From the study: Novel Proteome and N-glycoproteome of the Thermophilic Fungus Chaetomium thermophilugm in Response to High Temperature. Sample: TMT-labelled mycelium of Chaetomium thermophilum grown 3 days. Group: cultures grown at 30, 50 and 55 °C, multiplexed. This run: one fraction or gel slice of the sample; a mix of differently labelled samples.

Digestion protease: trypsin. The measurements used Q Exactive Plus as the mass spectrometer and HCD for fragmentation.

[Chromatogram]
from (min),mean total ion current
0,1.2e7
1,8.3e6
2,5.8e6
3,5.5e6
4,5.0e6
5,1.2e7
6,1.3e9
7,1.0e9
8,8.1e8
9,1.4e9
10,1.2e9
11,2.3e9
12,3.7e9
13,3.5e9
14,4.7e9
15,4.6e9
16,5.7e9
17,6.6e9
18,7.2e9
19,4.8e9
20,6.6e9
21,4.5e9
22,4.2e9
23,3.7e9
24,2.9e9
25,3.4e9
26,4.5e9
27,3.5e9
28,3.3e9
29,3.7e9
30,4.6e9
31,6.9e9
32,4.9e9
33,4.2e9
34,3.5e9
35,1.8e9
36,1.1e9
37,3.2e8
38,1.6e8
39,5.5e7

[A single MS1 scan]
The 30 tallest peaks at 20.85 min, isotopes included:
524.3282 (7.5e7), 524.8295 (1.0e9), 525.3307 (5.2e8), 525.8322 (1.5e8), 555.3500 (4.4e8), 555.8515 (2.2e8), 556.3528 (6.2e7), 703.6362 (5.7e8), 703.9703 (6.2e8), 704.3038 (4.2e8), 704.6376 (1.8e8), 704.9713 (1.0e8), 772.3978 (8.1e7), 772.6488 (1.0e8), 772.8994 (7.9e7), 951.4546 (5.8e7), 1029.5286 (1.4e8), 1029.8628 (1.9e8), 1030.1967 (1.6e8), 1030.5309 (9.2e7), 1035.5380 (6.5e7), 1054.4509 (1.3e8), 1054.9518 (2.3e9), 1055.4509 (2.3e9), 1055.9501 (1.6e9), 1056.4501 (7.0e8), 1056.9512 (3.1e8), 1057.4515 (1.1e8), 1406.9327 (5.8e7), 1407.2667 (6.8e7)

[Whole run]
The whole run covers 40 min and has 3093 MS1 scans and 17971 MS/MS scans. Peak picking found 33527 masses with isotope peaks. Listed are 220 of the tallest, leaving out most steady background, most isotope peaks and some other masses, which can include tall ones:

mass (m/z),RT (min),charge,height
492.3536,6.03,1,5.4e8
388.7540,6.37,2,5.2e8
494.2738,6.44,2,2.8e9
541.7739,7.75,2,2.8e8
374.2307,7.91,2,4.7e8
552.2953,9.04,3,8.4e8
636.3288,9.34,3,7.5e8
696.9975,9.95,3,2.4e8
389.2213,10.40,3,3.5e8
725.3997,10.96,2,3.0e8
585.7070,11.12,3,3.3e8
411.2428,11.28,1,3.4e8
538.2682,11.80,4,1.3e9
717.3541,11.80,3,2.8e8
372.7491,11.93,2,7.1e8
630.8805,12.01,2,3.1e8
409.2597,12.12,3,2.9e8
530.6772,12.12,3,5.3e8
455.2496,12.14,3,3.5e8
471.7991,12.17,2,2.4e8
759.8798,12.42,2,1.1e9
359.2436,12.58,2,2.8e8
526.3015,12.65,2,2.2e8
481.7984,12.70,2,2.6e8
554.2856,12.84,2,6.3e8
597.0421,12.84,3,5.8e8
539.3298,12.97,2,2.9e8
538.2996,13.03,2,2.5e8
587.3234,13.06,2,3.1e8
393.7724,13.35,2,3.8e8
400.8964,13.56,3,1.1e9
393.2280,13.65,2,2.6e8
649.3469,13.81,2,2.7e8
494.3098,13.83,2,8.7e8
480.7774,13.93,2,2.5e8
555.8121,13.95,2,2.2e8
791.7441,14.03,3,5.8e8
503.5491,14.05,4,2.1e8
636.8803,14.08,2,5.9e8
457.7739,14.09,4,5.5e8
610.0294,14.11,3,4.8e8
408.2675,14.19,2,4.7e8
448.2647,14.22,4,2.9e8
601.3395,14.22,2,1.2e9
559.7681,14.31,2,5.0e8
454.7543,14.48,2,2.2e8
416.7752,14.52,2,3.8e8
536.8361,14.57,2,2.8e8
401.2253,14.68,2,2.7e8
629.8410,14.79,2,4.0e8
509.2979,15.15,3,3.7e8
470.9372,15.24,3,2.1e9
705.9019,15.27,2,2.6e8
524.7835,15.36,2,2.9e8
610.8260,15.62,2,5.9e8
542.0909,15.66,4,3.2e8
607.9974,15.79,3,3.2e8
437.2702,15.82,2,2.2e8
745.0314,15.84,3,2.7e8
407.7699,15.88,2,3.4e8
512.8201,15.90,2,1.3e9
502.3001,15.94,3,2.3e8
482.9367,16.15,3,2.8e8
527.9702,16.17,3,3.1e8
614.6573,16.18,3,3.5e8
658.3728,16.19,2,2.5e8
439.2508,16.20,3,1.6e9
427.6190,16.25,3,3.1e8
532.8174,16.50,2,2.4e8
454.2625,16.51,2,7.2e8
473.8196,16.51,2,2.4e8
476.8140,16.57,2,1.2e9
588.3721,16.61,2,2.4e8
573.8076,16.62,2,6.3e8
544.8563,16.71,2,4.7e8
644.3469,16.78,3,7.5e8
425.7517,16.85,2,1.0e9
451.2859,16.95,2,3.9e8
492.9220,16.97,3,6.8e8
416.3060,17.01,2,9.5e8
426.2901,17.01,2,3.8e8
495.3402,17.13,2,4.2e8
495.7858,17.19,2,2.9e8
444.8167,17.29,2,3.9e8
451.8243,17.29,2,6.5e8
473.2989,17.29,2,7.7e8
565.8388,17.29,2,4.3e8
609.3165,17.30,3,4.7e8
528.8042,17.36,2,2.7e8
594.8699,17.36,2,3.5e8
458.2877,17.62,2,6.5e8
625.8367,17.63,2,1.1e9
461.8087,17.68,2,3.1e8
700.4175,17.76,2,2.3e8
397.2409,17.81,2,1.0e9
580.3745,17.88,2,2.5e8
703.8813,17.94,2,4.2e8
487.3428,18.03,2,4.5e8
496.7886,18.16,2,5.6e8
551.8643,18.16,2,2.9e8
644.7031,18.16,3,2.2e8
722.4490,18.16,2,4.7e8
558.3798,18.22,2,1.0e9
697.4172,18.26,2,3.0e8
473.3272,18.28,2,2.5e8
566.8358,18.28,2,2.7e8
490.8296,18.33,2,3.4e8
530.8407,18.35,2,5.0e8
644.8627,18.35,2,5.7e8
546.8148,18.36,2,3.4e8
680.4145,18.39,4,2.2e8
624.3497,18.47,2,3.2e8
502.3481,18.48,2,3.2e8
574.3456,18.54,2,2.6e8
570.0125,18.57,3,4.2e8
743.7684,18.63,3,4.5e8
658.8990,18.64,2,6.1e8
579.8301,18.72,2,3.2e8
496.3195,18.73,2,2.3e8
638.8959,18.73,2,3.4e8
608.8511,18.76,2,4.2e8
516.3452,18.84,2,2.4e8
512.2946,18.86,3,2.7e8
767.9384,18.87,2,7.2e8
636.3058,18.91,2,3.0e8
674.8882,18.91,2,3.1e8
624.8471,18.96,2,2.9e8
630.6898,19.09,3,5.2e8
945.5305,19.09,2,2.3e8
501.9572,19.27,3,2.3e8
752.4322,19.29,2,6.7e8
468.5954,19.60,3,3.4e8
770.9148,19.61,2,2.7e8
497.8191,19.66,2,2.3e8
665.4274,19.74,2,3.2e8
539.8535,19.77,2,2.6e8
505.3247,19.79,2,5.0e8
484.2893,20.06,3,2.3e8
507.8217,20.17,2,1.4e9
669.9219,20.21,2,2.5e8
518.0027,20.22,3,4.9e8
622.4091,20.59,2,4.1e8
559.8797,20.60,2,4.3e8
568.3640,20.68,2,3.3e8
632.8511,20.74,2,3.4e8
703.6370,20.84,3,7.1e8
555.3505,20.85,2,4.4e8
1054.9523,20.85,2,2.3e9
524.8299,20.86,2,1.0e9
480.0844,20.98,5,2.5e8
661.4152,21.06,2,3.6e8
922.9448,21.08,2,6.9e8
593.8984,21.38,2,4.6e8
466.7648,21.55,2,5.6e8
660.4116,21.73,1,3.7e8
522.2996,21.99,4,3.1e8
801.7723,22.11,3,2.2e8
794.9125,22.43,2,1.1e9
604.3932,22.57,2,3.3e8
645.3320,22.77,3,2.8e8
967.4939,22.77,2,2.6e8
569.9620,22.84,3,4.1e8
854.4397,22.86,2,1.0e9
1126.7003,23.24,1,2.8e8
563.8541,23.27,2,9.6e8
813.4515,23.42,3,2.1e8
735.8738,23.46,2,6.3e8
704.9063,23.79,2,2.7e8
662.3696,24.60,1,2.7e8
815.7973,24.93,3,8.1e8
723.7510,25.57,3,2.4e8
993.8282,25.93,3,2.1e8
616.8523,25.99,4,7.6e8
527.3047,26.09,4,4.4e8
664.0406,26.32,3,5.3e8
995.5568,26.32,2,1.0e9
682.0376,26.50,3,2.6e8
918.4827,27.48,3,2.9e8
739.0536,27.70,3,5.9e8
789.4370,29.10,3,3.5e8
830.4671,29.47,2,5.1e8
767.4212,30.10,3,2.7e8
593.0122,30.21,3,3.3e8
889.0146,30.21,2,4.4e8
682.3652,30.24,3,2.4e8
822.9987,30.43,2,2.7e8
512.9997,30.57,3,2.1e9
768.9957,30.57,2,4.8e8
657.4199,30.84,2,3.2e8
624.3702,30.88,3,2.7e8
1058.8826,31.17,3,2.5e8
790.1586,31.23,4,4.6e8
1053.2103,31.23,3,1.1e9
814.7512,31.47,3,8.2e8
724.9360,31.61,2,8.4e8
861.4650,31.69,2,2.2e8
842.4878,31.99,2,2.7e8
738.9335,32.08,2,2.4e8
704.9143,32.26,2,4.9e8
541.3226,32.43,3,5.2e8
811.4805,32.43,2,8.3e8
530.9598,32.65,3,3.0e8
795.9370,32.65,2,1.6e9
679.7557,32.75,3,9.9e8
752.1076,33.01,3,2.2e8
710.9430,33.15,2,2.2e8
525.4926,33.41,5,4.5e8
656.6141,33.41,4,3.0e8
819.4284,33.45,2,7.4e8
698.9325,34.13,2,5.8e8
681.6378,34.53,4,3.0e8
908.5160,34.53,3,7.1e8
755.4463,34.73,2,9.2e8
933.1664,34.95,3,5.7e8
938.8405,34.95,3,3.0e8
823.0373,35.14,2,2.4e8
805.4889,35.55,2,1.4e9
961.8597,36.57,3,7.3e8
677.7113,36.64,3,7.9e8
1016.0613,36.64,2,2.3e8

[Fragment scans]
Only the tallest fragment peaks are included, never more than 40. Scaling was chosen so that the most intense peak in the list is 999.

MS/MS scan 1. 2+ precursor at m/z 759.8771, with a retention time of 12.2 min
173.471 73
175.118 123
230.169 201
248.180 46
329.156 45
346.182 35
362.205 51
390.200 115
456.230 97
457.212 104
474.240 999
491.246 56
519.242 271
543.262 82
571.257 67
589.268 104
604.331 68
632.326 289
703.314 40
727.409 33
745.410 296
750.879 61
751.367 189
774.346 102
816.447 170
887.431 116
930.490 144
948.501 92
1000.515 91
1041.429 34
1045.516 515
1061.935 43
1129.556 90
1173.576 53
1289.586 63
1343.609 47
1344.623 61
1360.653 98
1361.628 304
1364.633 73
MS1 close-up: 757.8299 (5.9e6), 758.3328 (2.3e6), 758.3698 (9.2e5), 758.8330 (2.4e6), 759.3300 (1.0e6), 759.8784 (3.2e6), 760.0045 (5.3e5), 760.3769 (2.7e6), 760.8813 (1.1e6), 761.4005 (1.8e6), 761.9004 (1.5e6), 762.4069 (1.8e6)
Peptide: [+229.1629]-C[+57.0215]EIIANDQGNR (secure, 99%)
Source protein: Heat shock protein 70-like protein (CTHT_0007430, G0RYP6, Chaetomium thermophilum)
Fragment ions: 175.118 -> y1 | 230.169 -> whole tag | 329.156 -> y3-NH3 | 346.182 -> y3 | 362.205 -> a1 | 390.200 -> b1 | 456.230 -> y4-H2O | 457.212 -> y4-NH3 | 474.240 -> y4 | 491.246 -> a2 | 519.242 -> b2 | 571.257 -> y5-H2O | 589.268 -> y5 | 604.331 -> a3 | 632.326 -> b3 | 703.314 -> y6 | 745.410 -> b4 | 750.879 -> p-H2O++ | 751.367 -> p-NH3++ | 774.346 -> y7 | 816.447 -> b5 | 887.431 -> y8 | 930.490 -> b6 | 1000.515 -> y9 | 1045.516 -> b7 | 1129.556 -> y10 | 1173.576 -> b8

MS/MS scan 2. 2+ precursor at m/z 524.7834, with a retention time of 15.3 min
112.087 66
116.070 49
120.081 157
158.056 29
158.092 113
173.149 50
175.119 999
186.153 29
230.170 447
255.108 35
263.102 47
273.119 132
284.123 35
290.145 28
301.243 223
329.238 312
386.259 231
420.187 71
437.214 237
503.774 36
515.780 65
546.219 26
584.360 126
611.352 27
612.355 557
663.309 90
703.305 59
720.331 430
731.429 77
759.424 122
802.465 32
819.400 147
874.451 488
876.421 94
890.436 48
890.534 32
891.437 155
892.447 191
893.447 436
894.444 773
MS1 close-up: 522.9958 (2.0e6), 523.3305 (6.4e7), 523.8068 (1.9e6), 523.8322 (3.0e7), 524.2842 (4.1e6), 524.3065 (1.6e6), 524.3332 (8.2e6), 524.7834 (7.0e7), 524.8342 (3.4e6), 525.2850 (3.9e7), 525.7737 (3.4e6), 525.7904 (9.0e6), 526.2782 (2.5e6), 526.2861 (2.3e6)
Peptide: [+229.1629]-VGPEFDR (secure, 99%)
Source protein: NAD-specific glutamate dehydrogenase (CTHT_0027020, G0S6V6, Chaetomium thermophilum)
Fragment ions: 112.087 -> R-NH3 immonium | 120.081 -> F immonium | 158.092 -> y1-NH3 | 175.119 -> y1 | 230.170 -> whole tag | 263.102 -> int. FD | 273.119 -> y2-NH3 | 284.123 -> int. GPE | 290.145 -> y2 | 301.243 -> a1 | 329.238 -> b1 | 386.259 -> b2 | 420.187 -> y3-NH3 | 437.214 -> y3 | 515.780 -> p-H2O++ | 584.360 -> a4 | 612.355 -> b4 | 663.309 -> y5 | 703.305 -> y6-NH3 | 720.331 -> y6 | 731.429 -> a5 | 759.424 -> b5 | 874.451 -> b6

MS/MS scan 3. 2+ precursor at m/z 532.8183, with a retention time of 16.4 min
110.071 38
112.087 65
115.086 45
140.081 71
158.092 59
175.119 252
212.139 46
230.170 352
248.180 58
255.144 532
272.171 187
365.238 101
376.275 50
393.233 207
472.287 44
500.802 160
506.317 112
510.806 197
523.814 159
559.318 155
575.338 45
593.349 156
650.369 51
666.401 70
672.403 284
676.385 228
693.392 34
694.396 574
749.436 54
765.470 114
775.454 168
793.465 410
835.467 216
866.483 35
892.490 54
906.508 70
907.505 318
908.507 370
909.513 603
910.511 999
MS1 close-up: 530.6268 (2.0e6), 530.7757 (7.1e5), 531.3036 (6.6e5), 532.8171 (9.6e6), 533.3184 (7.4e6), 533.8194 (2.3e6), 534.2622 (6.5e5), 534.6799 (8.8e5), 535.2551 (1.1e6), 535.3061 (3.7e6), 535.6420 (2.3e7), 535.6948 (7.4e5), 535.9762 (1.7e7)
Peptide: [+229.1629]-YLSTVPR (secure, 99%)
Source protein: Ribosomal protein L37 (CTHT_0011850, G0S101, Chaetomium thermophilum)
Fragment ions: 112.087 -> R-NH3 immonium | 158.092 -> y1-NH3 | 175.119 -> y1 | 230.170 -> whole tag | 255.144 -> y2-NH3 | 272.171 -> y2 | 365.238 -> a1 | 393.233 -> b1 | 472.287 -> y4 | 506.317 -> b2 | 523.814 -> p-H2O++ | 559.318 -> y5 | 575.338 -> b3-H2O | 593.349 -> b3 | 666.401 -> a4 | 672.403 -> y6 | 676.385 -> b4-H2O | 694.396 -> b4 | 765.470 -> a5 | 775.454 -> b5-H2O | 793.465 -> b5

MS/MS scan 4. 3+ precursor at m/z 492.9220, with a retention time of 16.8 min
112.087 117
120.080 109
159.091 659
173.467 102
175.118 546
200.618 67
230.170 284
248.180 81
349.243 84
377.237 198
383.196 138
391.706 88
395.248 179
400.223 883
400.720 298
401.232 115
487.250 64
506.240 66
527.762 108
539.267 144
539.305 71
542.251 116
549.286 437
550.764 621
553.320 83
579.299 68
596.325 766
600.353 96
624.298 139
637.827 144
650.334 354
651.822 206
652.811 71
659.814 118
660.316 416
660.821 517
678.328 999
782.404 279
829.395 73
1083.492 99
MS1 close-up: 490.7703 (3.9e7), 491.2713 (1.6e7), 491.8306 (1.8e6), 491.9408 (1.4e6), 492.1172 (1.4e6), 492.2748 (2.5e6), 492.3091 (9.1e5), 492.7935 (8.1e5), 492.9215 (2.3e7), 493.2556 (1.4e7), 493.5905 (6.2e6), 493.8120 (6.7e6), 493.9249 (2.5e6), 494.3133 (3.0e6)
Peptide: [+229.1629]-YNGNWGRPQR (favoured, 65%)
Source protein: Glucoamylase (CTHT_0020730, G0S3E5, Chaetomium thermophilum), if the peptide is right
Fragment ions: 112.087 -> R-NH3 immonium | 159.091 -> W immonium | 175.118 -> y1 | 200.618 -> y3++ | 383.196 -> y3-NH3 | 391.706 -> y6-NH3++ | 400.223 -> y3 | 487.250 -> p-NH3+++ | 539.267 -> b7++ | 539.305 -> y4-NH3 | 596.325 -> y5-NH3 | 650.334 -> a4 | 651.822 -> b9++ | 660.316 -> b4-H2O | 678.328 -> b4 | 782.404 -> y6-NH3

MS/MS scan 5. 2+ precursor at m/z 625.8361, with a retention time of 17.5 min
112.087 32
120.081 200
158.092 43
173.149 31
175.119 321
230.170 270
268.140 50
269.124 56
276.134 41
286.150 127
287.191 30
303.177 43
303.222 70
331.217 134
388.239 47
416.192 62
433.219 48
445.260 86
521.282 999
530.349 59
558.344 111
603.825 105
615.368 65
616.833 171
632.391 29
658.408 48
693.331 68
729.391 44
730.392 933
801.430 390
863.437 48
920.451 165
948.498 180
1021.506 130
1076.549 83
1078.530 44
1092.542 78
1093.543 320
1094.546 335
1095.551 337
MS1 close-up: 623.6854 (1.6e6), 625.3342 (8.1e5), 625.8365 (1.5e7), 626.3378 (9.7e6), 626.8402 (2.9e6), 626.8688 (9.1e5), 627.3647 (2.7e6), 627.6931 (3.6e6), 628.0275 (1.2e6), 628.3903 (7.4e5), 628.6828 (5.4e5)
Peptide: [+229.1629]-TGGLGDAFQR (secure, 99%)
Source protein: ATPase inhibitor, mitochondrial (CTHT_0054400, G0SBQ4, Chaetomium thermophilum)
Fragment ions: 112.087 -> R-NH3 immonium | 120.081 -> F immonium | 158.092 -> y1-NH3 | 175.119 -> y1 | 230.170 -> whole tag | 276.134 -> int. FQ | 286.150 -> y2-NH3 | 303.177 -> y2 | 303.222 -> a1 | 331.217 -> b1 | 388.239 -> b2 | 433.219 -> y3-NH3 | 445.260 -> b3 | 521.282 -> y4 | 530.349 -> a4 | 558.344 -> b4 | 615.368 -> b5 | 616.833 -> p-H2O++ | 693.331 -> y6 | 730.392 -> b6 | 801.430 -> b7 | 863.437 -> y8 | 920.451 -> y9 | 948.498 -> b8 | 1076.549 -> b9

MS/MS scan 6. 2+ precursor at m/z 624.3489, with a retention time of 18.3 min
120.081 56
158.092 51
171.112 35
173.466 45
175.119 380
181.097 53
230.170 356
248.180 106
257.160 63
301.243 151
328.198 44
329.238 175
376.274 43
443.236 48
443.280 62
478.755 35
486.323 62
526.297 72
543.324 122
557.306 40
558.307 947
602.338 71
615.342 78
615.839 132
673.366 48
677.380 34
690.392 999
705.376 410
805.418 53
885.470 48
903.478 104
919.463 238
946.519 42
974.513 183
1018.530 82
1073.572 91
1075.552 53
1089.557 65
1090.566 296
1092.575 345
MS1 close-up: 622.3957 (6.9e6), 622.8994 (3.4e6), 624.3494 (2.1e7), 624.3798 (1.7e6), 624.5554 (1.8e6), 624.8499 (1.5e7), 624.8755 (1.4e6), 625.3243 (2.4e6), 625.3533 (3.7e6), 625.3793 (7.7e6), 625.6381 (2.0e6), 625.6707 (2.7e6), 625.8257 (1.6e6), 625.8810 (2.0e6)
Peptide: [+229.1629]-VNDFPTAVR (secure, 99%)
Source protein: Cytochrome c oxidase subunit 6, mitochondrial (CTHT_0028390, G0S7J7, Chaetomium thermophilum)
Fragment ions: 120.081 -> F immonium | 158.092 -> y1-NH3 | 171.112 -> int. AV | 175.119 -> y1 | 230.170 -> whole tag | 257.160 -> y2-NH3 | 301.243 -> a1 | 328.198 -> y3-NH3 | 329.238 -> b1 | 443.280 -> b2 | 526.297 -> y5-NH3 | 543.324 -> y5 | 558.307 -> b3 | 615.342 -> p-H2O++ | 615.839 -> p-NH3++ | 673.366 -> y6-NH3 | 677.380 -> a4 | 690.392 -> y6 | 705.376 -> b4 | 805.418 -> y7 | 885.470 -> b6-H2O | 903.478 -> b6 | 919.463 -> y8 | 946.519 -> a7 | 974.513 -> b7 | 1073.572 -> b8

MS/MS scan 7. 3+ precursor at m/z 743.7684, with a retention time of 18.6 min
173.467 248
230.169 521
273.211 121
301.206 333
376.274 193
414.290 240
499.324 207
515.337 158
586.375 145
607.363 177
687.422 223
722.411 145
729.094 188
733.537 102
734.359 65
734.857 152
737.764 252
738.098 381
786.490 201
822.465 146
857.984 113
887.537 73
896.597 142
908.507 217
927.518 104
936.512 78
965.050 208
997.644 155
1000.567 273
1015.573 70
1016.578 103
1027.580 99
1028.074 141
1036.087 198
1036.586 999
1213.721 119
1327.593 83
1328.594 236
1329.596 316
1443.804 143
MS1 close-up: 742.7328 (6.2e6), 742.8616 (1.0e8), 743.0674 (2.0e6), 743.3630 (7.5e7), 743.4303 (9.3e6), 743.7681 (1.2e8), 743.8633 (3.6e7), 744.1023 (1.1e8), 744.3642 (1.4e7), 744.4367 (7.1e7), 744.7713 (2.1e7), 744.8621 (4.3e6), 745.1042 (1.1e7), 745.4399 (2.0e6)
Peptide: [+229.1629]-ALTATVTESETYK[+229.1629]K[+229.1629] (secure, 99%)
Source protein: Meiotic expression up-regulated protein 6 PH domain-containing protein (CTHT_0073550, G0SHV9, Chaetomium thermophilum)
Fragment ions: 230.169 -> whole tag | 273.211 -> a1 | 301.206 -> b1 | 376.274 -> y1 | 414.290 -> b2 | 499.324 -> y4++ | 515.337 -> b3 | 586.375 -> b4 | 607.363 -> y6++ | 687.422 -> b5 | 722.411 -> y8++ | 733.537 -> y2 | 737.764 -> p-H2O+++ | 738.098 -> p-NH3+++ | 786.490 -> b6 | 822.465 -> y10++ | 857.984 -> y11++ | 887.537 -> b7 | 896.597 -> y3 | 908.507 -> y12++ | 927.518 -> b13++ | 965.050 -> y13++ | 997.644 -> y4 | 1016.578 -> b8 | 1213.721 -> y6 | 1443.804 -> y8

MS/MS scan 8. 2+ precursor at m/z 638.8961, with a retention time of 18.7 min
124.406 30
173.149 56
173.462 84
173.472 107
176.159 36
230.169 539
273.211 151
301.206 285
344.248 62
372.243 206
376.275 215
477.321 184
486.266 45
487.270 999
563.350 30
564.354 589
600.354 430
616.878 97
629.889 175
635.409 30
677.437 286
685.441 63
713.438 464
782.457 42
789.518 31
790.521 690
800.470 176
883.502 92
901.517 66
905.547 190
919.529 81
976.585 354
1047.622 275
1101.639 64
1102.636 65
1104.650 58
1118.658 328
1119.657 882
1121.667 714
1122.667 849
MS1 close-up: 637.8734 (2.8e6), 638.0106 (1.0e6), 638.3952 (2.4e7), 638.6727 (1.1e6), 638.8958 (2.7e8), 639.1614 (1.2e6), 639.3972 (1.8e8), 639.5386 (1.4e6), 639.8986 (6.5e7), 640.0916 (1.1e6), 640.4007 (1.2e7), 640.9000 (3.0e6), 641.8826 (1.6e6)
Peptide: [+229.1629]-AADLISTK[+229.1629] (secure, 99%)
Source protein: L-glutamate gamma-semialdehyde dehydrogenase (CTHT_0060010, G0SEX2, Chaetomium thermophilum)
Fragment ions: 230.169 -> whole tag | 273.211 -> a1 | 301.206 -> b1 | 344.248 -> a2 | 372.243 -> b2 | 376.275 -> y1 | 477.321 -> y2 | 487.270 -> b3 | 564.354 -> y3 | 600.354 -> b4 | 629.889 -> p-H2O++ | 677.437 -> y4 | 685.441 -> a5 | 713.438 -> b5 | 782.457 -> b6-H2O | 790.521 -> y5 | 800.470 -> b6 | 883.502 -> b7-H2O | 901.517 -> b7 | 905.547 -> y6 | 976.585 -> y7

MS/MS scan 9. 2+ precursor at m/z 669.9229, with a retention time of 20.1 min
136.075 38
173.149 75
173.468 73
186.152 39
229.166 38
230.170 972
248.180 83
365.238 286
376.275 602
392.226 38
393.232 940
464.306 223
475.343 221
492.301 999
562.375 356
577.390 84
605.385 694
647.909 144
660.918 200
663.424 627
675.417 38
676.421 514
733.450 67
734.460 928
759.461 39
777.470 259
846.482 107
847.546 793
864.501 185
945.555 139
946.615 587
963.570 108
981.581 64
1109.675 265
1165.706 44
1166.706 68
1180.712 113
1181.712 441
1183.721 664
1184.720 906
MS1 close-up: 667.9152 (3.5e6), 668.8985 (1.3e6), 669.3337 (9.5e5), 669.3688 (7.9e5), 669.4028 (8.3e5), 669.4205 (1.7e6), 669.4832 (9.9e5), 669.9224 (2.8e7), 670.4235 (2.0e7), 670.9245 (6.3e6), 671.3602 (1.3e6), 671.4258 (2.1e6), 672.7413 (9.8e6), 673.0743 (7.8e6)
Peptide: [+229.1629]-YVIATSVK[+229.1629] (secure, 99%)
Source protein: 60S ribosomal protein L6 (CTHT_0009640, G0S0D6, Chaetomium thermophilum)
Fragment ions: 136.075 -> Y immonium | 230.170 -> whole tag | 365.238 -> a1 | 376.275 -> y1 | 393.232 -> b1 | 464.306 -> a2 | 475.343 -> y2 | 492.301 -> b2 | 562.375 -> y3 | 577.390 -> a3 | 605.385 -> b3 | 660.918 -> p-H2O++ | 663.424 -> y4 | 676.421 -> b4 | 734.460 -> y5 | 759.461 -> b5-H2O | 777.470 -> b5 | 847.546 -> y6 | 864.501 -> b6 | 945.555 -> b7-H2O | 946.615 -> y7 | 963.570 -> b7

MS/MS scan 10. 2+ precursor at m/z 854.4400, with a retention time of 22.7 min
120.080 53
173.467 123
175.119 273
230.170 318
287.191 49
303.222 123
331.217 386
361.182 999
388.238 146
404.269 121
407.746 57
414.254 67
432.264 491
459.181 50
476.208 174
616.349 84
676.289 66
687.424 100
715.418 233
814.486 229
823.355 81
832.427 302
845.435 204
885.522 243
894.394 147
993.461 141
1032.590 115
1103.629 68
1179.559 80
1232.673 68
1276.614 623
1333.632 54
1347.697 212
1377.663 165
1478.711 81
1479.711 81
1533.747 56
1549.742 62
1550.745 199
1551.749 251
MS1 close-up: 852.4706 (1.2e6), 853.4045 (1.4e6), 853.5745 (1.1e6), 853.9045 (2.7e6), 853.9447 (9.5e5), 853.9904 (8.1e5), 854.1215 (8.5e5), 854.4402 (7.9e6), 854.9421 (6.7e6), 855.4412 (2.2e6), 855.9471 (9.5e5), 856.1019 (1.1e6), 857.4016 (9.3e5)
Peptide: [+229.1629]-TTPSVVAFAEDGER (secure, 99%)
Source protein: Iron-sulfur cluster biogenesis chaperone, mitochondrial (CTHT_0033740, G0S5V3, Chaetomium thermophilum)
Fragment ions: 120.080 -> F immonium | 175.119 -> y1 | 230.170 -> whole tag | 303.222 -> a1 | 331.217 -> b1 | 361.182 -> y3 | 404.269 -> a2 | 414.254 -> b2-H2O | 432.264 -> b2 | 459.181 -> y4-NH3 | 476.208 -> y4 | 616.349 -> b4 | 676.289 -> y6 | 687.424 -> a5 | 715.418 -> b5 | 814.486 -> b6 | 823.355 -> y7 | 845.435 -> p-H2O++ | 885.522 -> b7 | 894.394 -> y8 | 993.461 -> y9 | 1032.590 -> b8 | 1103.629 -> b9 | 1179.559 -> y11 | 1232.673 -> b10 | 1276.614 -> y12 | 1347.697 -> b11 | 1377.663 -> y13 | 1533.747 -> b13

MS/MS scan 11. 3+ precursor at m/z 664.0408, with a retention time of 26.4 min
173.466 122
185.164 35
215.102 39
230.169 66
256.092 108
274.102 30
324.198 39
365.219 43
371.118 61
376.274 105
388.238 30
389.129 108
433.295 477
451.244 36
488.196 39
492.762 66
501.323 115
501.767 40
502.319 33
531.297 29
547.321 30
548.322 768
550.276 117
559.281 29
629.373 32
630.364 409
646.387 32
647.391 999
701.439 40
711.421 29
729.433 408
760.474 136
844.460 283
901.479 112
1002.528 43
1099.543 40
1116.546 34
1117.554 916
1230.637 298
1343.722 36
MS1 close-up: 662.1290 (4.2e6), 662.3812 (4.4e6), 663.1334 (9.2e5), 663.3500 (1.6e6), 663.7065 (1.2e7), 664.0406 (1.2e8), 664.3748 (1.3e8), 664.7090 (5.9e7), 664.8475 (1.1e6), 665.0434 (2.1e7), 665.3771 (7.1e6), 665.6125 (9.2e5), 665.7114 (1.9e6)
Peptide: [+229.1629]-GTIEVDGTDLIVN[+0.9840]GK[+229.1629] (secure, 99%)
Source protein: Glyceraldehyde-3-phosphate dehydrogenase (CTHT_0004880, G0RXZ8, Chaetomium thermophilum)
Fragment ions: 215.102 -> int. VD | 230.169 -> whole tag | 256.092 -> int. DGT-H2O | 274.102 -> int. DGT | 324.198 -> y4++ | 376.274 -> y1 | 388.238 -> b2 | 389.129 -> int. DGTD | 433.295 -> y2 | 501.323 -> b3 | 531.297 -> y3-NH3 | 548.322 -> y3 | 630.364 -> b4 | 647.391 -> y4 | 701.439 -> a5 | 711.421 -> b5-H2O | 729.433 -> b5 | 760.474 -> y5 | 844.460 -> b6 | 901.479 -> b7 | 1002.528 -> b8 | 1099.543 -> b9-H2O | 1117.554 -> b9 | 1230.637 -> b10 | 1343.722 -> b11

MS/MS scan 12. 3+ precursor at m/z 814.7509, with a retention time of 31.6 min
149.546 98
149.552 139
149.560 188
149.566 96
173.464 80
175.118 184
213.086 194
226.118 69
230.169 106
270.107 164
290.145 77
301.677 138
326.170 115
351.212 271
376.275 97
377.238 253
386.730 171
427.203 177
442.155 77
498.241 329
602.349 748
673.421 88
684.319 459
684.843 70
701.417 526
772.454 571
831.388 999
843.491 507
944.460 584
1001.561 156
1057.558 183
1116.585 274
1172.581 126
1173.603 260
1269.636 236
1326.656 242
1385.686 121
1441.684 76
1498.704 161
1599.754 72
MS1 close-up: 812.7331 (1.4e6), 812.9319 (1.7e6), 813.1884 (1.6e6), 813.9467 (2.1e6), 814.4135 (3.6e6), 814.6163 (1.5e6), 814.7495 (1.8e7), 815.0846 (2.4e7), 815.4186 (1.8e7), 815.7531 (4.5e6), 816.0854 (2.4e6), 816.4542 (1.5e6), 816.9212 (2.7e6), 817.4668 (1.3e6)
Peptide: [+229.1629]-FPQVAATGDGPDIIFWAHDR (secure, 99%)
Source protein: Maltose/maltodextrin-binding periplasmic protein (malE, P0AEX9, Escherichia coli)
Fragment ions: 175.118 -> y1 | 213.086 -> int. PD | 226.118 -> int. PQ | 230.169 -> whole tag | 270.107 -> int. DGP | 290.145 -> y2 | 326.170 -> int. PDI | 377.238 -> b1 | 427.203 -> y3 | 498.241 -> y4 | 602.349 -> b3 | 673.421 -> a4 | 684.319 -> y5 | 701.417 -> b4 | 772.454 -> b5 | 831.388 -> y6 | 843.491 -> b6 | 1001.561 -> b8 | 1057.558 -> y8 | 1116.585 -> b9 | 1172.581 -> y9 | 1173.603 -> b10 | 1269.636 -> y10 | 1326.656 -> y11 | 1385.686 -> b12 | 1441.684 -> y12 | 1498.704 -> y13 | 1599.754 -> y14

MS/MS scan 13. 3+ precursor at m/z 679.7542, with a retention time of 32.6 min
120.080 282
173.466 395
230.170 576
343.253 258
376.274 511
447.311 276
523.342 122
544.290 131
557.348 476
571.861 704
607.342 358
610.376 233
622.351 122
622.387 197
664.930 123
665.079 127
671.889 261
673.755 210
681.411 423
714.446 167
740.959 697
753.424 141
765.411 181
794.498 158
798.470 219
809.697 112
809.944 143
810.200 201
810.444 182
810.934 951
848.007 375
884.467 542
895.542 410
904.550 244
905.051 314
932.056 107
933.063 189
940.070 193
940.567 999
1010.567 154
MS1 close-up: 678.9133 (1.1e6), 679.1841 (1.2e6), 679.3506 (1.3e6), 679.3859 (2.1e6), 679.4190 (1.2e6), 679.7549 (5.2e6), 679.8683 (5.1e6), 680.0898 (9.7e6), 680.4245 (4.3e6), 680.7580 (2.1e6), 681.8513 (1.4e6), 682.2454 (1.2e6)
Peptide: [+229.1629]-LVDLK[+229.1629]DTIASFK[+229.1629] (secure, 99%)
Source protein: ATP synthase subunit beta (CTHT_0006240, G0RYC9, Chaetomium thermophilum)
Fragment ions: 120.080 -> F immonium | 230.170 -> whole tag | 343.253 -> b1 | 376.274 -> y1 | 523.342 -> y2 | 557.348 -> b3 | 571.861 -> b6++ | 610.376 -> y3 | 622.387 -> b7++ | 673.755 -> p-H2O+++ | 681.411 -> y4 | 714.446 -> b9++ | 740.959 -> y9++ | 794.498 -> y5 | 798.470 -> y10++ | 848.007 -> y11++ | 895.542 -> y6 | 1010.567 -> y7

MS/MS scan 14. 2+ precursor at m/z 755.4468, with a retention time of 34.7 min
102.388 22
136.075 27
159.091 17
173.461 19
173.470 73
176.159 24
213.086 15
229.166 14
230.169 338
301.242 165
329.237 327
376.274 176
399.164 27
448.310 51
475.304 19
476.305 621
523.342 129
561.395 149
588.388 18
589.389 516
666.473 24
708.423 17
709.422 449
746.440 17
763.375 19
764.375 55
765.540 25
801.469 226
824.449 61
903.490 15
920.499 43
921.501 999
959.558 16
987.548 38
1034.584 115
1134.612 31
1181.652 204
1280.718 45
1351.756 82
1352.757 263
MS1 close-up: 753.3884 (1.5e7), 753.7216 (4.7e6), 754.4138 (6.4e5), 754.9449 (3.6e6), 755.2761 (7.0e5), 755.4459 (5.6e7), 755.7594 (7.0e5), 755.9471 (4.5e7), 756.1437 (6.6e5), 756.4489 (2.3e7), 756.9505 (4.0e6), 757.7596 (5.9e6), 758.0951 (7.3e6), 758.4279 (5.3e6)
Peptide: [+229.1629]-VFIPDWFK[+229.1629] (secure, 99%)
Source protein: Dienelactone hydrolase domain-containing protein (CTHT_0013300, G0S1E4, Chaetomium thermophilum)
Fragment ions: 159.091 -> W immonium | 213.086 -> int. PD | 230.169 -> whole tag | 301.242 -> a1 | 329.237 -> b1 | 376.274 -> y1 | 399.164 -> int. PDW | 448.310 -> a2 | 476.305 -> b2 | 523.342 -> y2 | 561.395 -> a3 | 589.389 -> b3 | 709.422 -> y3 | 746.440 -> p-H2O++ | 801.469 -> b5 | 824.449 -> y4 | 903.490 -> y5-H2O | 921.501 -> y5 | 959.558 -> a6 | 987.548 -> b6 | 1034.584 -> y6 | 1134.612 -> b7 | 1181.652 -> y7

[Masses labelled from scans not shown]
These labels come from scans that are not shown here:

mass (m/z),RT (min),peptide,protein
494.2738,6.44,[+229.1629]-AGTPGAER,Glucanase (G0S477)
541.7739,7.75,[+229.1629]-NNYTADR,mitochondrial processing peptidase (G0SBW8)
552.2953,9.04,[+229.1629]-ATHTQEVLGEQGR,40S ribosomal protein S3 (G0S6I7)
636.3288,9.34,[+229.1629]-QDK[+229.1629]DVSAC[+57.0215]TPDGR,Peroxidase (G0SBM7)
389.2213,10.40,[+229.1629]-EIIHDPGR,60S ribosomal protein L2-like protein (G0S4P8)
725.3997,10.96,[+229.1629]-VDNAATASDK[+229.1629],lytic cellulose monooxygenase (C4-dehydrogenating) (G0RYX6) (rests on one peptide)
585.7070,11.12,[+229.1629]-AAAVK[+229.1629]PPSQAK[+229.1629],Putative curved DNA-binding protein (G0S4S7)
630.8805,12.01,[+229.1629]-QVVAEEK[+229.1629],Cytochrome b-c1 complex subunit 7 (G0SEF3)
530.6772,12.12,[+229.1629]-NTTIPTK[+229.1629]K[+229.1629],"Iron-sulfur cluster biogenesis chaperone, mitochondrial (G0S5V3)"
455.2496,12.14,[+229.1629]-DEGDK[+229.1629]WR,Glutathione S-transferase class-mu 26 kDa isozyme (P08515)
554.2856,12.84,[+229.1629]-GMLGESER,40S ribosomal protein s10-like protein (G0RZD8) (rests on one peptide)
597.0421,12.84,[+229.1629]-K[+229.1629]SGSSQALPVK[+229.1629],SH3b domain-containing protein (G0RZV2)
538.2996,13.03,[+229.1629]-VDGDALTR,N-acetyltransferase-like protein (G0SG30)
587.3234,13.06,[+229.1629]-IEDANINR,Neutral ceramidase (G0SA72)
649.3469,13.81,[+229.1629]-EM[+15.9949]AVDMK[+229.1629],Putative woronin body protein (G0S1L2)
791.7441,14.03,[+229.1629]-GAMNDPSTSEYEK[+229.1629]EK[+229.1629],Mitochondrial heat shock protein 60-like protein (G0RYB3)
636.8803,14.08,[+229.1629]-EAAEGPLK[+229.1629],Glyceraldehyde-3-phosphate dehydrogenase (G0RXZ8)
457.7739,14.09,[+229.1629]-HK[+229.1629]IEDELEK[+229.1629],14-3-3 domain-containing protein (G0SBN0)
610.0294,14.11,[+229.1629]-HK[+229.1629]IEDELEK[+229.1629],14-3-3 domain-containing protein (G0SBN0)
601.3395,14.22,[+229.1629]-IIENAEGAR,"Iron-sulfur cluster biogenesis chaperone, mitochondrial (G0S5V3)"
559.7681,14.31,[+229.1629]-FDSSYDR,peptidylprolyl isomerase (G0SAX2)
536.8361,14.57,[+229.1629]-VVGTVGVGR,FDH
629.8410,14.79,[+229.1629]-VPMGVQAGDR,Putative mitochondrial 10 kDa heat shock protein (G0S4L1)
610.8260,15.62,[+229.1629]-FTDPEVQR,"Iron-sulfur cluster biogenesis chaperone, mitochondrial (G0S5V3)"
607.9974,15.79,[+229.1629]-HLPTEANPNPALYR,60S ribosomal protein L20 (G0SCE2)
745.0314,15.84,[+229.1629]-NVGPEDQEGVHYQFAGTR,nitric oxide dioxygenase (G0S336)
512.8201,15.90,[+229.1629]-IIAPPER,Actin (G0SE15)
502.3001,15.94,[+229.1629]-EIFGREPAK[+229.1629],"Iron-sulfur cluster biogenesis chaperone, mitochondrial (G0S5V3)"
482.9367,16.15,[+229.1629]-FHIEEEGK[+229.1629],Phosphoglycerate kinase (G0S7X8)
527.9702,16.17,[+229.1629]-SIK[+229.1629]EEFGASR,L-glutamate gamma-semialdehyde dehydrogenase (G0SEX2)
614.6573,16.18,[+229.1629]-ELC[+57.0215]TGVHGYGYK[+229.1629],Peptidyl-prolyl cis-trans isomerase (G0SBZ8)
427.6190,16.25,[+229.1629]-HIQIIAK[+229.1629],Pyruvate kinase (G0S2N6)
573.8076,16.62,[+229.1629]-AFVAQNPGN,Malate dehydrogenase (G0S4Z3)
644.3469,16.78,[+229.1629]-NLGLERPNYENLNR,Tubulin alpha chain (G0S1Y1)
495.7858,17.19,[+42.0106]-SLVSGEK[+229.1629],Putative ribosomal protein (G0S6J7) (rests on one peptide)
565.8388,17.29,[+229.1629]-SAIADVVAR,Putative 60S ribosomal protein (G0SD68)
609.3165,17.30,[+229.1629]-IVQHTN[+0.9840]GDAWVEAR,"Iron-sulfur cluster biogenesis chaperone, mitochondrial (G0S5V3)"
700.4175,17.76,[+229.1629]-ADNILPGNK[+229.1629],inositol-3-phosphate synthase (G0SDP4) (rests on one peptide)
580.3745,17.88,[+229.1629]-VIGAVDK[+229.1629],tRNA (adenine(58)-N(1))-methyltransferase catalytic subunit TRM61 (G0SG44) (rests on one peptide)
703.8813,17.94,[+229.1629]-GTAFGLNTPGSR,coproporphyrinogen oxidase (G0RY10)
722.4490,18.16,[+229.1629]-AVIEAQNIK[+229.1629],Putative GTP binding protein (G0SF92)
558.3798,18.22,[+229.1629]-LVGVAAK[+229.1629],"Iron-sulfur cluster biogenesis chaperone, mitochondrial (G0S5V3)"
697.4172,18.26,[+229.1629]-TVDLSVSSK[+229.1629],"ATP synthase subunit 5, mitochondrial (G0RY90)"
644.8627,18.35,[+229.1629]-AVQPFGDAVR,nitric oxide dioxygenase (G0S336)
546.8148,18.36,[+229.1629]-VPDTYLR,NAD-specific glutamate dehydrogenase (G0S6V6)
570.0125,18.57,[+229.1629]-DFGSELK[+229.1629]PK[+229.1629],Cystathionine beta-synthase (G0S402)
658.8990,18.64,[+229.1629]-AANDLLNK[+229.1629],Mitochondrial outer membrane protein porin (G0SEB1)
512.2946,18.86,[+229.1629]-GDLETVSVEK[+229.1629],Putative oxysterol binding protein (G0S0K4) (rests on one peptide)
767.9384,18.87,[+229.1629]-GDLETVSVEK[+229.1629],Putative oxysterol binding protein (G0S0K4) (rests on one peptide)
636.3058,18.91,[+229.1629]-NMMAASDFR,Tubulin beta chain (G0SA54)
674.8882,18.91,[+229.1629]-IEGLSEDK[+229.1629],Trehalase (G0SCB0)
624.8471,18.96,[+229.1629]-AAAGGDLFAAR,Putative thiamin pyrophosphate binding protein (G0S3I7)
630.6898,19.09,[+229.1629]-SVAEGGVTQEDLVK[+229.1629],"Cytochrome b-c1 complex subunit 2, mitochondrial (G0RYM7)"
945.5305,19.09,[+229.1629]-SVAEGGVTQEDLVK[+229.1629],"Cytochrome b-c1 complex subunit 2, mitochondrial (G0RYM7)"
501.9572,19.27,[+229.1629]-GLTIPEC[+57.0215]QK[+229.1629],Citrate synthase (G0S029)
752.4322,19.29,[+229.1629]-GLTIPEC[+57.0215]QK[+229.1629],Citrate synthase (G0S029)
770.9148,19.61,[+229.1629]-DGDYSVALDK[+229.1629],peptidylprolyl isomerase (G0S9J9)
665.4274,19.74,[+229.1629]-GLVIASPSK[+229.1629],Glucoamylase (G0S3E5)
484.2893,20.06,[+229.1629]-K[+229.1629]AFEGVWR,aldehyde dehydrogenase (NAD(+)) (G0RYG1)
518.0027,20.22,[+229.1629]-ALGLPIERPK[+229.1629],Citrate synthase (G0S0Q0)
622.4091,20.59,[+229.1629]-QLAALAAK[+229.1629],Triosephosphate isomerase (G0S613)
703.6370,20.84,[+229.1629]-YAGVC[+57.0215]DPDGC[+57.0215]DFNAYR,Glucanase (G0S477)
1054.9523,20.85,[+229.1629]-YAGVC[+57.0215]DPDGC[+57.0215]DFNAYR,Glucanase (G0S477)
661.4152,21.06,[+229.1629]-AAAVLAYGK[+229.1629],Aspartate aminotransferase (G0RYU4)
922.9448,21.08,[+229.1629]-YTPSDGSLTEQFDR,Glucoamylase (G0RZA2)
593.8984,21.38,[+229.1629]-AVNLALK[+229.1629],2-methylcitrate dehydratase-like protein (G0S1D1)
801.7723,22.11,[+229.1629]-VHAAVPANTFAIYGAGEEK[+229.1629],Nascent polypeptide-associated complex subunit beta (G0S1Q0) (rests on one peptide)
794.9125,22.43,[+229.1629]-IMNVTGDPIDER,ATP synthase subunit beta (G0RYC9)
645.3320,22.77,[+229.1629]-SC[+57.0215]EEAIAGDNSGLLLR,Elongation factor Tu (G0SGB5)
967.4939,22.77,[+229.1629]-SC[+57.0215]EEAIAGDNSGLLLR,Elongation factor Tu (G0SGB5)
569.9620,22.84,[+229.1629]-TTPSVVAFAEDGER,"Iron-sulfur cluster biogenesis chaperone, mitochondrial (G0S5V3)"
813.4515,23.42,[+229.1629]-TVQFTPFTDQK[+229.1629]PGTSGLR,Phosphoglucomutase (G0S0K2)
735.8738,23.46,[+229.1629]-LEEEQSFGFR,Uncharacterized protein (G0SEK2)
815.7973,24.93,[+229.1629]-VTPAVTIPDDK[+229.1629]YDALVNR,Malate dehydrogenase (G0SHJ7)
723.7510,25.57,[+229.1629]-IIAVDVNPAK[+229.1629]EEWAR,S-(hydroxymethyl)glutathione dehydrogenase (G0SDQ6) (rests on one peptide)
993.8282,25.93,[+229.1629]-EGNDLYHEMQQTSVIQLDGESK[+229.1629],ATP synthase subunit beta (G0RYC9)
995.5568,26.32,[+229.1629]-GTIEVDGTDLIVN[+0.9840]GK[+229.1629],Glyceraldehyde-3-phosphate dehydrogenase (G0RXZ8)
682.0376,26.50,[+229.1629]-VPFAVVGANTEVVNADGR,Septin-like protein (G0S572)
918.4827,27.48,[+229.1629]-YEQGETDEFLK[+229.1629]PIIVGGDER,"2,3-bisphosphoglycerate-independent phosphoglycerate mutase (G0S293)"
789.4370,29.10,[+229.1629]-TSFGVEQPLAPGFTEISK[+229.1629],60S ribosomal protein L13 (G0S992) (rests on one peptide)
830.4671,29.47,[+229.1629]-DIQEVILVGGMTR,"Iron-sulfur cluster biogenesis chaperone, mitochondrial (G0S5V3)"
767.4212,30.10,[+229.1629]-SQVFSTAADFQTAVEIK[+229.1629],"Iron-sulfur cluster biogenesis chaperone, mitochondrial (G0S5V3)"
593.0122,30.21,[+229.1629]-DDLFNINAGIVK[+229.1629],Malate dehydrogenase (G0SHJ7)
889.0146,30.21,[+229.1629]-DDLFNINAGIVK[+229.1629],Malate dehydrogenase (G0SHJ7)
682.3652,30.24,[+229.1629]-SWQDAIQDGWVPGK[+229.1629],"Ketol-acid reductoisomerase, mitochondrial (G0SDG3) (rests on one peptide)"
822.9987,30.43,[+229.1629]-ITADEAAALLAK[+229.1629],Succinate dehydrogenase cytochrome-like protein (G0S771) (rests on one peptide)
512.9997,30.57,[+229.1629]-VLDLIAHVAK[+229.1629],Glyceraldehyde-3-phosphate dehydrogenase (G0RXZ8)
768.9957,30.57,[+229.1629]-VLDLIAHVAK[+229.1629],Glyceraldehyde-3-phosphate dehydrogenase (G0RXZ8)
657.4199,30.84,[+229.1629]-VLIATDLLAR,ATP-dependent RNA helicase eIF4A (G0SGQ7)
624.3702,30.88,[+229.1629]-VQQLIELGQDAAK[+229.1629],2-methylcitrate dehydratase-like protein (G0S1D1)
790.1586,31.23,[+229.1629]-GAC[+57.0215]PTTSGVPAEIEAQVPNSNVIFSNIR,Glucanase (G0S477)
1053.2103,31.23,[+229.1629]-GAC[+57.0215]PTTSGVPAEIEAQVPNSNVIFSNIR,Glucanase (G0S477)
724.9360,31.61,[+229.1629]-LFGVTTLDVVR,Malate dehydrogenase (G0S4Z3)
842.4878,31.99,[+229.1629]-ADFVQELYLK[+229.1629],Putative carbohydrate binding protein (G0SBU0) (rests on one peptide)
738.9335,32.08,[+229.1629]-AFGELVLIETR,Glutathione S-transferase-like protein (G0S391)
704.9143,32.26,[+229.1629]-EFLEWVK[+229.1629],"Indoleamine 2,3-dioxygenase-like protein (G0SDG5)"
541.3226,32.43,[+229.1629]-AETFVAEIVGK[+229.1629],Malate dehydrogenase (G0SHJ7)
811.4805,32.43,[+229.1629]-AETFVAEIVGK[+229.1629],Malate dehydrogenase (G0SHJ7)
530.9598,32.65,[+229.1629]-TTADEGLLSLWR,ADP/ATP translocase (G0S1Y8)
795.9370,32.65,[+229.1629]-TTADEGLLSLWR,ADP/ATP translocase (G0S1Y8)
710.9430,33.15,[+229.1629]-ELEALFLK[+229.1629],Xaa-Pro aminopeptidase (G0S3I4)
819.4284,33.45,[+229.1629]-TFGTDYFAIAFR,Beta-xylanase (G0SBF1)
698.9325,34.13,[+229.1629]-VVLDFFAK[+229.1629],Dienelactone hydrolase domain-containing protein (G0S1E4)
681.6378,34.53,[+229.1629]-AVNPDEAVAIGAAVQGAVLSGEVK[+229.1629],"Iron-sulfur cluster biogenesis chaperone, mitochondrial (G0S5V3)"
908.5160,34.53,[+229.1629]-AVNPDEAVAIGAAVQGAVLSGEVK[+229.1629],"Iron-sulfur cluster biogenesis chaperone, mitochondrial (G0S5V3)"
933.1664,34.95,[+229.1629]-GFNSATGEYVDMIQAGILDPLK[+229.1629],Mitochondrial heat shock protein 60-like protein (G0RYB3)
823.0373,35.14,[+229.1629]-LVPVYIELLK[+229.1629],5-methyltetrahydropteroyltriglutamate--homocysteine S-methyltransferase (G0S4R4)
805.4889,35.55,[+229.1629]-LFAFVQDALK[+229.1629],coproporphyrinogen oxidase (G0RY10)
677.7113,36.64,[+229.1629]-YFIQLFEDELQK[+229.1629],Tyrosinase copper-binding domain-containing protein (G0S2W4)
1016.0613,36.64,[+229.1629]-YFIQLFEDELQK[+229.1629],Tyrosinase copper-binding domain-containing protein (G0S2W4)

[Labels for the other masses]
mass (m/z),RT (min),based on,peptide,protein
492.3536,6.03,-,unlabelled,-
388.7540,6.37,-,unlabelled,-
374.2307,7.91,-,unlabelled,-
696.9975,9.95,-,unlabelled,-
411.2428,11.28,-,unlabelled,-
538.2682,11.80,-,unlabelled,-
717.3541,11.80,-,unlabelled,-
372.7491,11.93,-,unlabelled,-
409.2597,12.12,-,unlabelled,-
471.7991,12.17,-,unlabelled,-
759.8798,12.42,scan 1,[+229.1629]-C[+57.0215]EIIANDQGNR,Heat shock protein 70-like protein (G0RYP6)
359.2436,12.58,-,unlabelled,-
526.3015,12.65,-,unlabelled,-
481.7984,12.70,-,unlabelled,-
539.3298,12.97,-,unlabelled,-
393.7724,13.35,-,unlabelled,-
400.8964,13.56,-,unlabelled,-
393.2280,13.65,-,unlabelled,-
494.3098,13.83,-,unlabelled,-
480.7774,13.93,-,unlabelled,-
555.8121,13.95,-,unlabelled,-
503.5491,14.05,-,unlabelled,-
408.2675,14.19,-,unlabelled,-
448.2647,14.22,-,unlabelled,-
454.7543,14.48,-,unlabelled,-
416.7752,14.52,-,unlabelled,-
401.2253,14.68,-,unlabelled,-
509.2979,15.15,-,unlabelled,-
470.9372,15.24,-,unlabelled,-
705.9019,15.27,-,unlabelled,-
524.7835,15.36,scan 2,[+229.1629]-VGPEFDR,NAD-specific glutamate dehydrogenase (G0S6V6)
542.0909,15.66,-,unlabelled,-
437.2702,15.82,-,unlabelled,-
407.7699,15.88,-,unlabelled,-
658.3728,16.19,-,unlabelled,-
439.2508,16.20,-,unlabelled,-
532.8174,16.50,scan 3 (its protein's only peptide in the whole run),[+229.1629]-YLSTVPR,Ribosomal protein L37 (G0S101) (rests on one peptide)
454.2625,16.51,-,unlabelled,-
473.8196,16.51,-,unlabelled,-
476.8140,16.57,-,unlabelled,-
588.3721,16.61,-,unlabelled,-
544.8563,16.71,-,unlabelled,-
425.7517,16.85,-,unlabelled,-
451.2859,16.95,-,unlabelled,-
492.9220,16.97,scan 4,[+229.1629]-YNGNWGRPQR (uncertain),"Glucoamylase (G0S3E5), if the peptide is right"
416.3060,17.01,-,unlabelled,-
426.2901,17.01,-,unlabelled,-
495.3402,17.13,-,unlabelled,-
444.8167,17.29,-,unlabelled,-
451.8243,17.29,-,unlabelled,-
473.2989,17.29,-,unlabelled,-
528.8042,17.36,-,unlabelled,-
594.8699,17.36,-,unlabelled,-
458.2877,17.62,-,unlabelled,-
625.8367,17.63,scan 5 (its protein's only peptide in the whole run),[+229.1629]-TGGLGDAFQR,"ATPase inhibitor, mitochondrial (G0SBQ4) (rests on one peptide)"
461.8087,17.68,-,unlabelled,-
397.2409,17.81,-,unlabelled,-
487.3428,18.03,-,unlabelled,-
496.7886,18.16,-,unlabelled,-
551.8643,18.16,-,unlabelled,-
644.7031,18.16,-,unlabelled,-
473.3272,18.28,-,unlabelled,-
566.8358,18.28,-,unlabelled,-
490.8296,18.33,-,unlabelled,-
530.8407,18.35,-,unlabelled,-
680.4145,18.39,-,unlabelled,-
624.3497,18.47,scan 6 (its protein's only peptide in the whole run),[+229.1629]-VNDFPTAVR,"Cytochrome c oxidase subunit 6, mitochondrial (G0S7J7) (rests on one peptide)"
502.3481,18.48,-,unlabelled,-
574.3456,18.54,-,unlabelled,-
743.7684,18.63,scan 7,[+229.1629]-ALTATVTESETYK[+229.1629]K[+229.1629],Meiotic expression up-regulated protein 6 PH domain-containing protein (G0SHV9)
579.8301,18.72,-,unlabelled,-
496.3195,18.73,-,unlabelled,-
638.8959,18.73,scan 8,[+229.1629]-AADLISTK[+229.1629],L-glutamate gamma-semialdehyde dehydrogenase (G0SEX2)
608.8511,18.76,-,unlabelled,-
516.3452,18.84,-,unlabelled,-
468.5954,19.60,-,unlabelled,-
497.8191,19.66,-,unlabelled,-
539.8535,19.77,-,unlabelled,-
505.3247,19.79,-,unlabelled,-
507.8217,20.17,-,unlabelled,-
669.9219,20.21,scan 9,[+229.1629]-YVIATSVK[+229.1629],60S ribosomal protein L6 (G0S0D6)
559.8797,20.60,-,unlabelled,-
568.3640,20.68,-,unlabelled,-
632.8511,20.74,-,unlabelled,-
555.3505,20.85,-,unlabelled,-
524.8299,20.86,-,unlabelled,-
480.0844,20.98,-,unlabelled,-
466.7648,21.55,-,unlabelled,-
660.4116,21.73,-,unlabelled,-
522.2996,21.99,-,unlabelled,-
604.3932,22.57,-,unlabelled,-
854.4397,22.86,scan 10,[+229.1629]-TTPSVVAFAEDGER,"Iron-sulfur cluster biogenesis chaperone, mitochondrial (G0S5V3)"
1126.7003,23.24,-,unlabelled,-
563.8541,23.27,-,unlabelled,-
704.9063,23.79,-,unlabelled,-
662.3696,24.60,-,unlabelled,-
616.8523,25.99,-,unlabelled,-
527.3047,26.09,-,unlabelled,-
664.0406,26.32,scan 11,[+229.1629]-GTIEVDGTDLIVN[+0.9840]GK[+229.1629],Glyceraldehyde-3-phosphate dehydrogenase (G0RXZ8)
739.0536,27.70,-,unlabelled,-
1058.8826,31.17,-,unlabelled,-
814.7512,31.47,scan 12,[+229.1629]-FPQVAATGDGPDIIFWAHDR,malE
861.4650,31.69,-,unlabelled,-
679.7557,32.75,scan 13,[+229.1629]-LVDLK[+229.1629]DTIASFK[+229.1629],ATP synthase subunit beta (G0RYC9)
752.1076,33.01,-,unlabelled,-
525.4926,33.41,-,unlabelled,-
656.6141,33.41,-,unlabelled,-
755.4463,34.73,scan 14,[+229.1629]-VFIPDWFK[+229.1629],Dienelactone hydrolase domain-containing protein (G0S1E4)
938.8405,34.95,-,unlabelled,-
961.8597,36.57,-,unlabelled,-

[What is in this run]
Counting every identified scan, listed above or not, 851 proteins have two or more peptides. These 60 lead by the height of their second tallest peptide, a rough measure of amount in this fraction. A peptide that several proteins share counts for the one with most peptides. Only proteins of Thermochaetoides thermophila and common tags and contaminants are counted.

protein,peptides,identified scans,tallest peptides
"Glucanase (CTHT_0031000, G0S477, Chaetomium thermophilum)",23,51,2.8e9 2.3e9 1.1e9
"Heat shock protein 70-like protein (CTHT_0007430, G0RYP6, Chaetomium thermophilum)",14,37,1.7e9 1.1e9 9.0e8
"Iron-sulfur cluster biogenesis chaperone, mitochondrial (CTHT_0033740, G0S5V3, Chaetomium thermophilum)",19,81,1.2e9 1.0e9 1.0e9
"Glyceraldehyde-3-phosphate dehydrogenase (CTHT_0004880, G0RXZ8, Chaetomium thermophilum)",10,52,2.1e9 1.0e9 5.9e8
"ATP synthase subunit beta (CTHT_0006240, G0RYC9, Chaetomium thermophilum)",7,29,1.1e9 9.9e8 3.0e8
"Malate dehydrogenase (CTHT_0070260, G0SHJ7, Chaetomium thermophilum)",6,18,8.3e8 8.1e8 4.4e8
"Malate dehydrogenase (CTHT_0032190, G0S4Z3, Chaetomium thermophilum)",5,8,8.4e8 6.3e8 4.6e7
"Dienelactone hydrolase domain-containing protein (CTHT_0013300, G0S1E4, Chaetomium thermophilum)",3,10,9.2e8 5.8e8 1.3e6
"Mitochondrial heat shock protein 60-like protein (CTHT_0006080, G0RYB3, Chaetomium thermophilum)",13,54,5.8e8 5.7e8 1.6e8
"coproporphyrinogen oxidase (CTHT_0005000, G0RY10, Chaetomium thermophilum)",4,16,1.4e9 4.2e8 6.0e7
"Glucoamylase (CTHT_0020730, G0S3E5, Chaetomium thermophilum)",4,6,6.8e8 3.2e8 1.6e7
"L-glutamate gamma-semialdehyde dehydrogenase (CTHT_0060010, G0SEX2, Chaetomium thermophilum)",4,8,3.4e8 3.1e8 9.5e7
"Tubulin beta chain (CTHT_0041050, G0SA54, Chaetomium thermophilum)",5,14,3.7e8 3.0e8 6.8e7
"NAD-specific glutamate dehydrogenase (CTHT_0027020, G0S6V6, Chaetomium thermophilum)",11,18,3.4e8 2.9e8 1.0e8
"2-methylcitrate dehydratase-like protein (CTHT_0013170, G0S1D1, Chaetomium thermophilum)",5,8,4.6e8 2.7e8 6.4e6
"nitric oxide dioxygenase (CTHT_0019520, G0S336, Chaetomium thermophilum)",3,7,5.7e8 2.7e8 1.4e8
"Glucoamylase (CTHT_0002240, G0RZA2, Chaetomium thermophilum)",14,34,6.9e8 2.1e8 1.0e8
"Uncharacterized protein (CTHT_0064040, G0SEK2, Chaetomium thermophilum)",4,12,6.3e8 2.0e8 1.1e8
"40S ribosomal protein S3 (CTHT_0026360, G0S6I7, Chaetomium thermophilum)",4,13,8.4e8 1.8e8 2.4e7
"Putative woronin body protein (CTHT_0014000, G0S1L2, Chaetomium thermophilum)",11,21,2.7e8 1.7e8 5.8e7
"Maltose/maltodextrin-binding periplasmic protein (malE, P0AEX9, Escherichia coli)",5,12,8.2e8 1.7e8 1.5e7
"Glutathione S-transferase-like protein (CTHT_0020140, G0S391, Chaetomium thermophilum)",3,7,2.4e8 1.7e8 7.8e7
"Phosphoglucomutase (CTHT_0010310, G0S0K2, Chaetomium thermophilum)",4,11,2.1e8 1.5e8 8.6e7
"NADH-ubiquinone oxidoreductase 78 kDa subunit, mitochondrial (CTHT_0005960, G0RYA1, Chaetomium thermophilum)",6,10,1.6e8 1.4e8 4.0e7
"Cytochrome b-c1 complex subunit 7 (CTHT_0063540, G0SEF3, Chaetomium thermophilum)",2,4,3.1e8 1.4e8
"Hydrolase-like protein (CTHT_0049390, G0SB94, Chaetomium thermophilum)",9,15,1.3e8 1.3e8 1.0e8
"Aminopeptidase (CTHT_0067310, G0SGR7, Chaetomium thermophilum)",8,13,2.0e8 1.3e8 9.9e7
"ADP/ATP translocase (CTHT_0015330, G0S1Y8, Chaetomium thermophilum)",3,13,1.6e9 1.3e8 1.4e7
"Dipeptidyl peptidase 3 (CTHT_0009590, G0S0D1, Chaetomium thermophilum)",6,10,1.8e8 1.3e8 1.8e7
"Formate dehydrogenase (FDH, G0SGU4, Chaetomium thermophilum)",3,7,2.8e8 1.3e8 9.4e7
"Neutral ceramidase (CTHT_0041230, G0SA72, Chaetomium thermophilum)",3,4,3.1e8 1.3e8 3.1e6
"Cytochrome b-c1 complex subunit 2, mitochondrial (CTHT_0007240, G0RYM7, Chaetomium thermophilum)",6,11,5.2e8 1.2e8 1.8e7
"60S ribosomal protein l23-like protein (CTHT_0074440, G0SI44, Chaetomium thermophilum)",3,8,1.4e8 1.2e8 3.4e6
"arginine--tRNA ligase (CTHT_0039930, G0S8Q1, Chaetomium thermophilum)",5,7,1.3e8 1.2e8 1.9e7
"Citrate synthase (CTHT_0008530, G0S029, Chaetomium thermophilum)",4,7,6.7e8 1.2e8 3.5e6
"Putative curved DNA-binding protein (CTHT_0023380, G0S4S7, Chaetomium thermophilum)",2,6,3.3e8 1.2e8
"Elongation factor Tu (CTHT_0065730, G0SGB5, Chaetomium thermophilum)",3,14,2.8e8 1.1e8 2.0e7
"Xaa-Pro aminopeptidase (CTHT_0021370, G0S3I4, Chaetomium thermophilum)",3,8,2.2e8 1.1e8 8.3e7
"aldehyde dehydrogenase (NAD(+)) (CTHT_0006570, G0RYG1, Chaetomium thermophilum)",4,7,2.3e8 1.0e8 1.1e7
"Putative thiamin pyrophosphate binding protein (CTHT_0021400, G0S3I7, Chaetomium thermophilum)",6,15,2.9e8 9.8e7 5.3e7
"60S ribosomal protein L6 (CTHT_0009640, G0S0D6, Chaetomium thermophilum)",4,8,2.5e8 9.6e7 6.0e7
"Plasma membrane ATPase (CTHT_0008510, G0S027, Chaetomium thermophilum)",6,17,2.7e8 9.4e7 7.4e7
"glutamine--fructose-6-phosphate transaminase (isomerizing) (CTHT_0003740, G0RZP9, Chaetomium thermophilum)",5,9,1.0e8 8.4e7 2.4e7
"60S ribosomal protein L20 (CTHT_0056900, G0SCE2, Chaetomium thermophilum)",2,10,3.2e8 8.3e7
"Putative golgi vesicle protein (CTHT_0032960, G0S5H3, Chaetomium thermophilum)",4,6,1.3e8 8.1e7 5.9e6
"Pyruvate kinase (CTHT_0017880, G0S2N6, Chaetomium thermophilum)",6,12,3.1e8 7.9e7 6.8e7
"proline--tRNA ligase (CTHT_0036140, G0S7A3, Chaetomium thermophilum)",7,9,1.0e8 7.9e7 4.7e7
"methylcrotonoyl-CoA carboxylase (CTHT_0013320, G0S1E6, Chaetomium thermophilum)",5,8,1.9e8 7.9e7 5.6e6
"Prohibitin (CTHT_0063420, G0SEE1, Chaetomium thermophilum)",3,3,9.4e7 7.5e7 5.5e6
"2-nitropropane dioxygenase-like protein (CTHT_0038630, G0S8M6, Chaetomium thermophilum)",4,9,1.9e8 7.4e7 1.3e7
"ATP-dependent RNA helicase eIF4A (CTHT_0067210, G0SGQ7, Chaetomium thermophilum)",6,10,3.2e8 7.3e7 6.7e7
"2-oxoglutarate dehydrogenase, mitochondrial (CTHT_0001270, G0RZ09, Chaetomium thermophilum)",4,8,1.4e8 7.2e7 1.1e7
"cellulase (CTHT_0055880, G0SC45, Chaetomium thermophilum)",3,5,7.8e7 7.2e7 4.8e7
"6-phosphogluconate dehydrogenase, decarboxylating (CTHT_0060270, G0SEZ8, Chaetomium thermophilum)",5,14,1.2e8 7.0e7 4.6e6
"methylmalonate-semialdehyde dehydrogenase (CoA acylating) (CTHT_0053600, G0SBH5, Chaetomium thermophilum)",5,8,9.3e7 7.0e7 4.8e6
"2-isopropylmalate synthase (CTHT_0012270, G0S142, Chaetomium thermophilum)",6,10,8.5e7 6.9e7 5.4e7
"S-adenosyl-L-methionine-dependent methyltransferase (CTHT_0029470, G0S859, Chaetomium thermophilum)",2,6,8.1e7 6.9e7
"Aconitate hydratase, mitochondrial (CTHT_0048840, G0SB45, Chaetomium thermophilum)",11,17,1.5e8 6.8e7 4.8e7
"Triosephosphate isomerase (CTHT_0025650, G0S613, Chaetomium thermophilum)",4,7,4.1e8 6.8e7 1.7e7
"Citrate synthase (CTHT_0010810, G0S0Q0, Chaetomium thermophilum)",6,12,4.9e8 6.1e7 6.0e6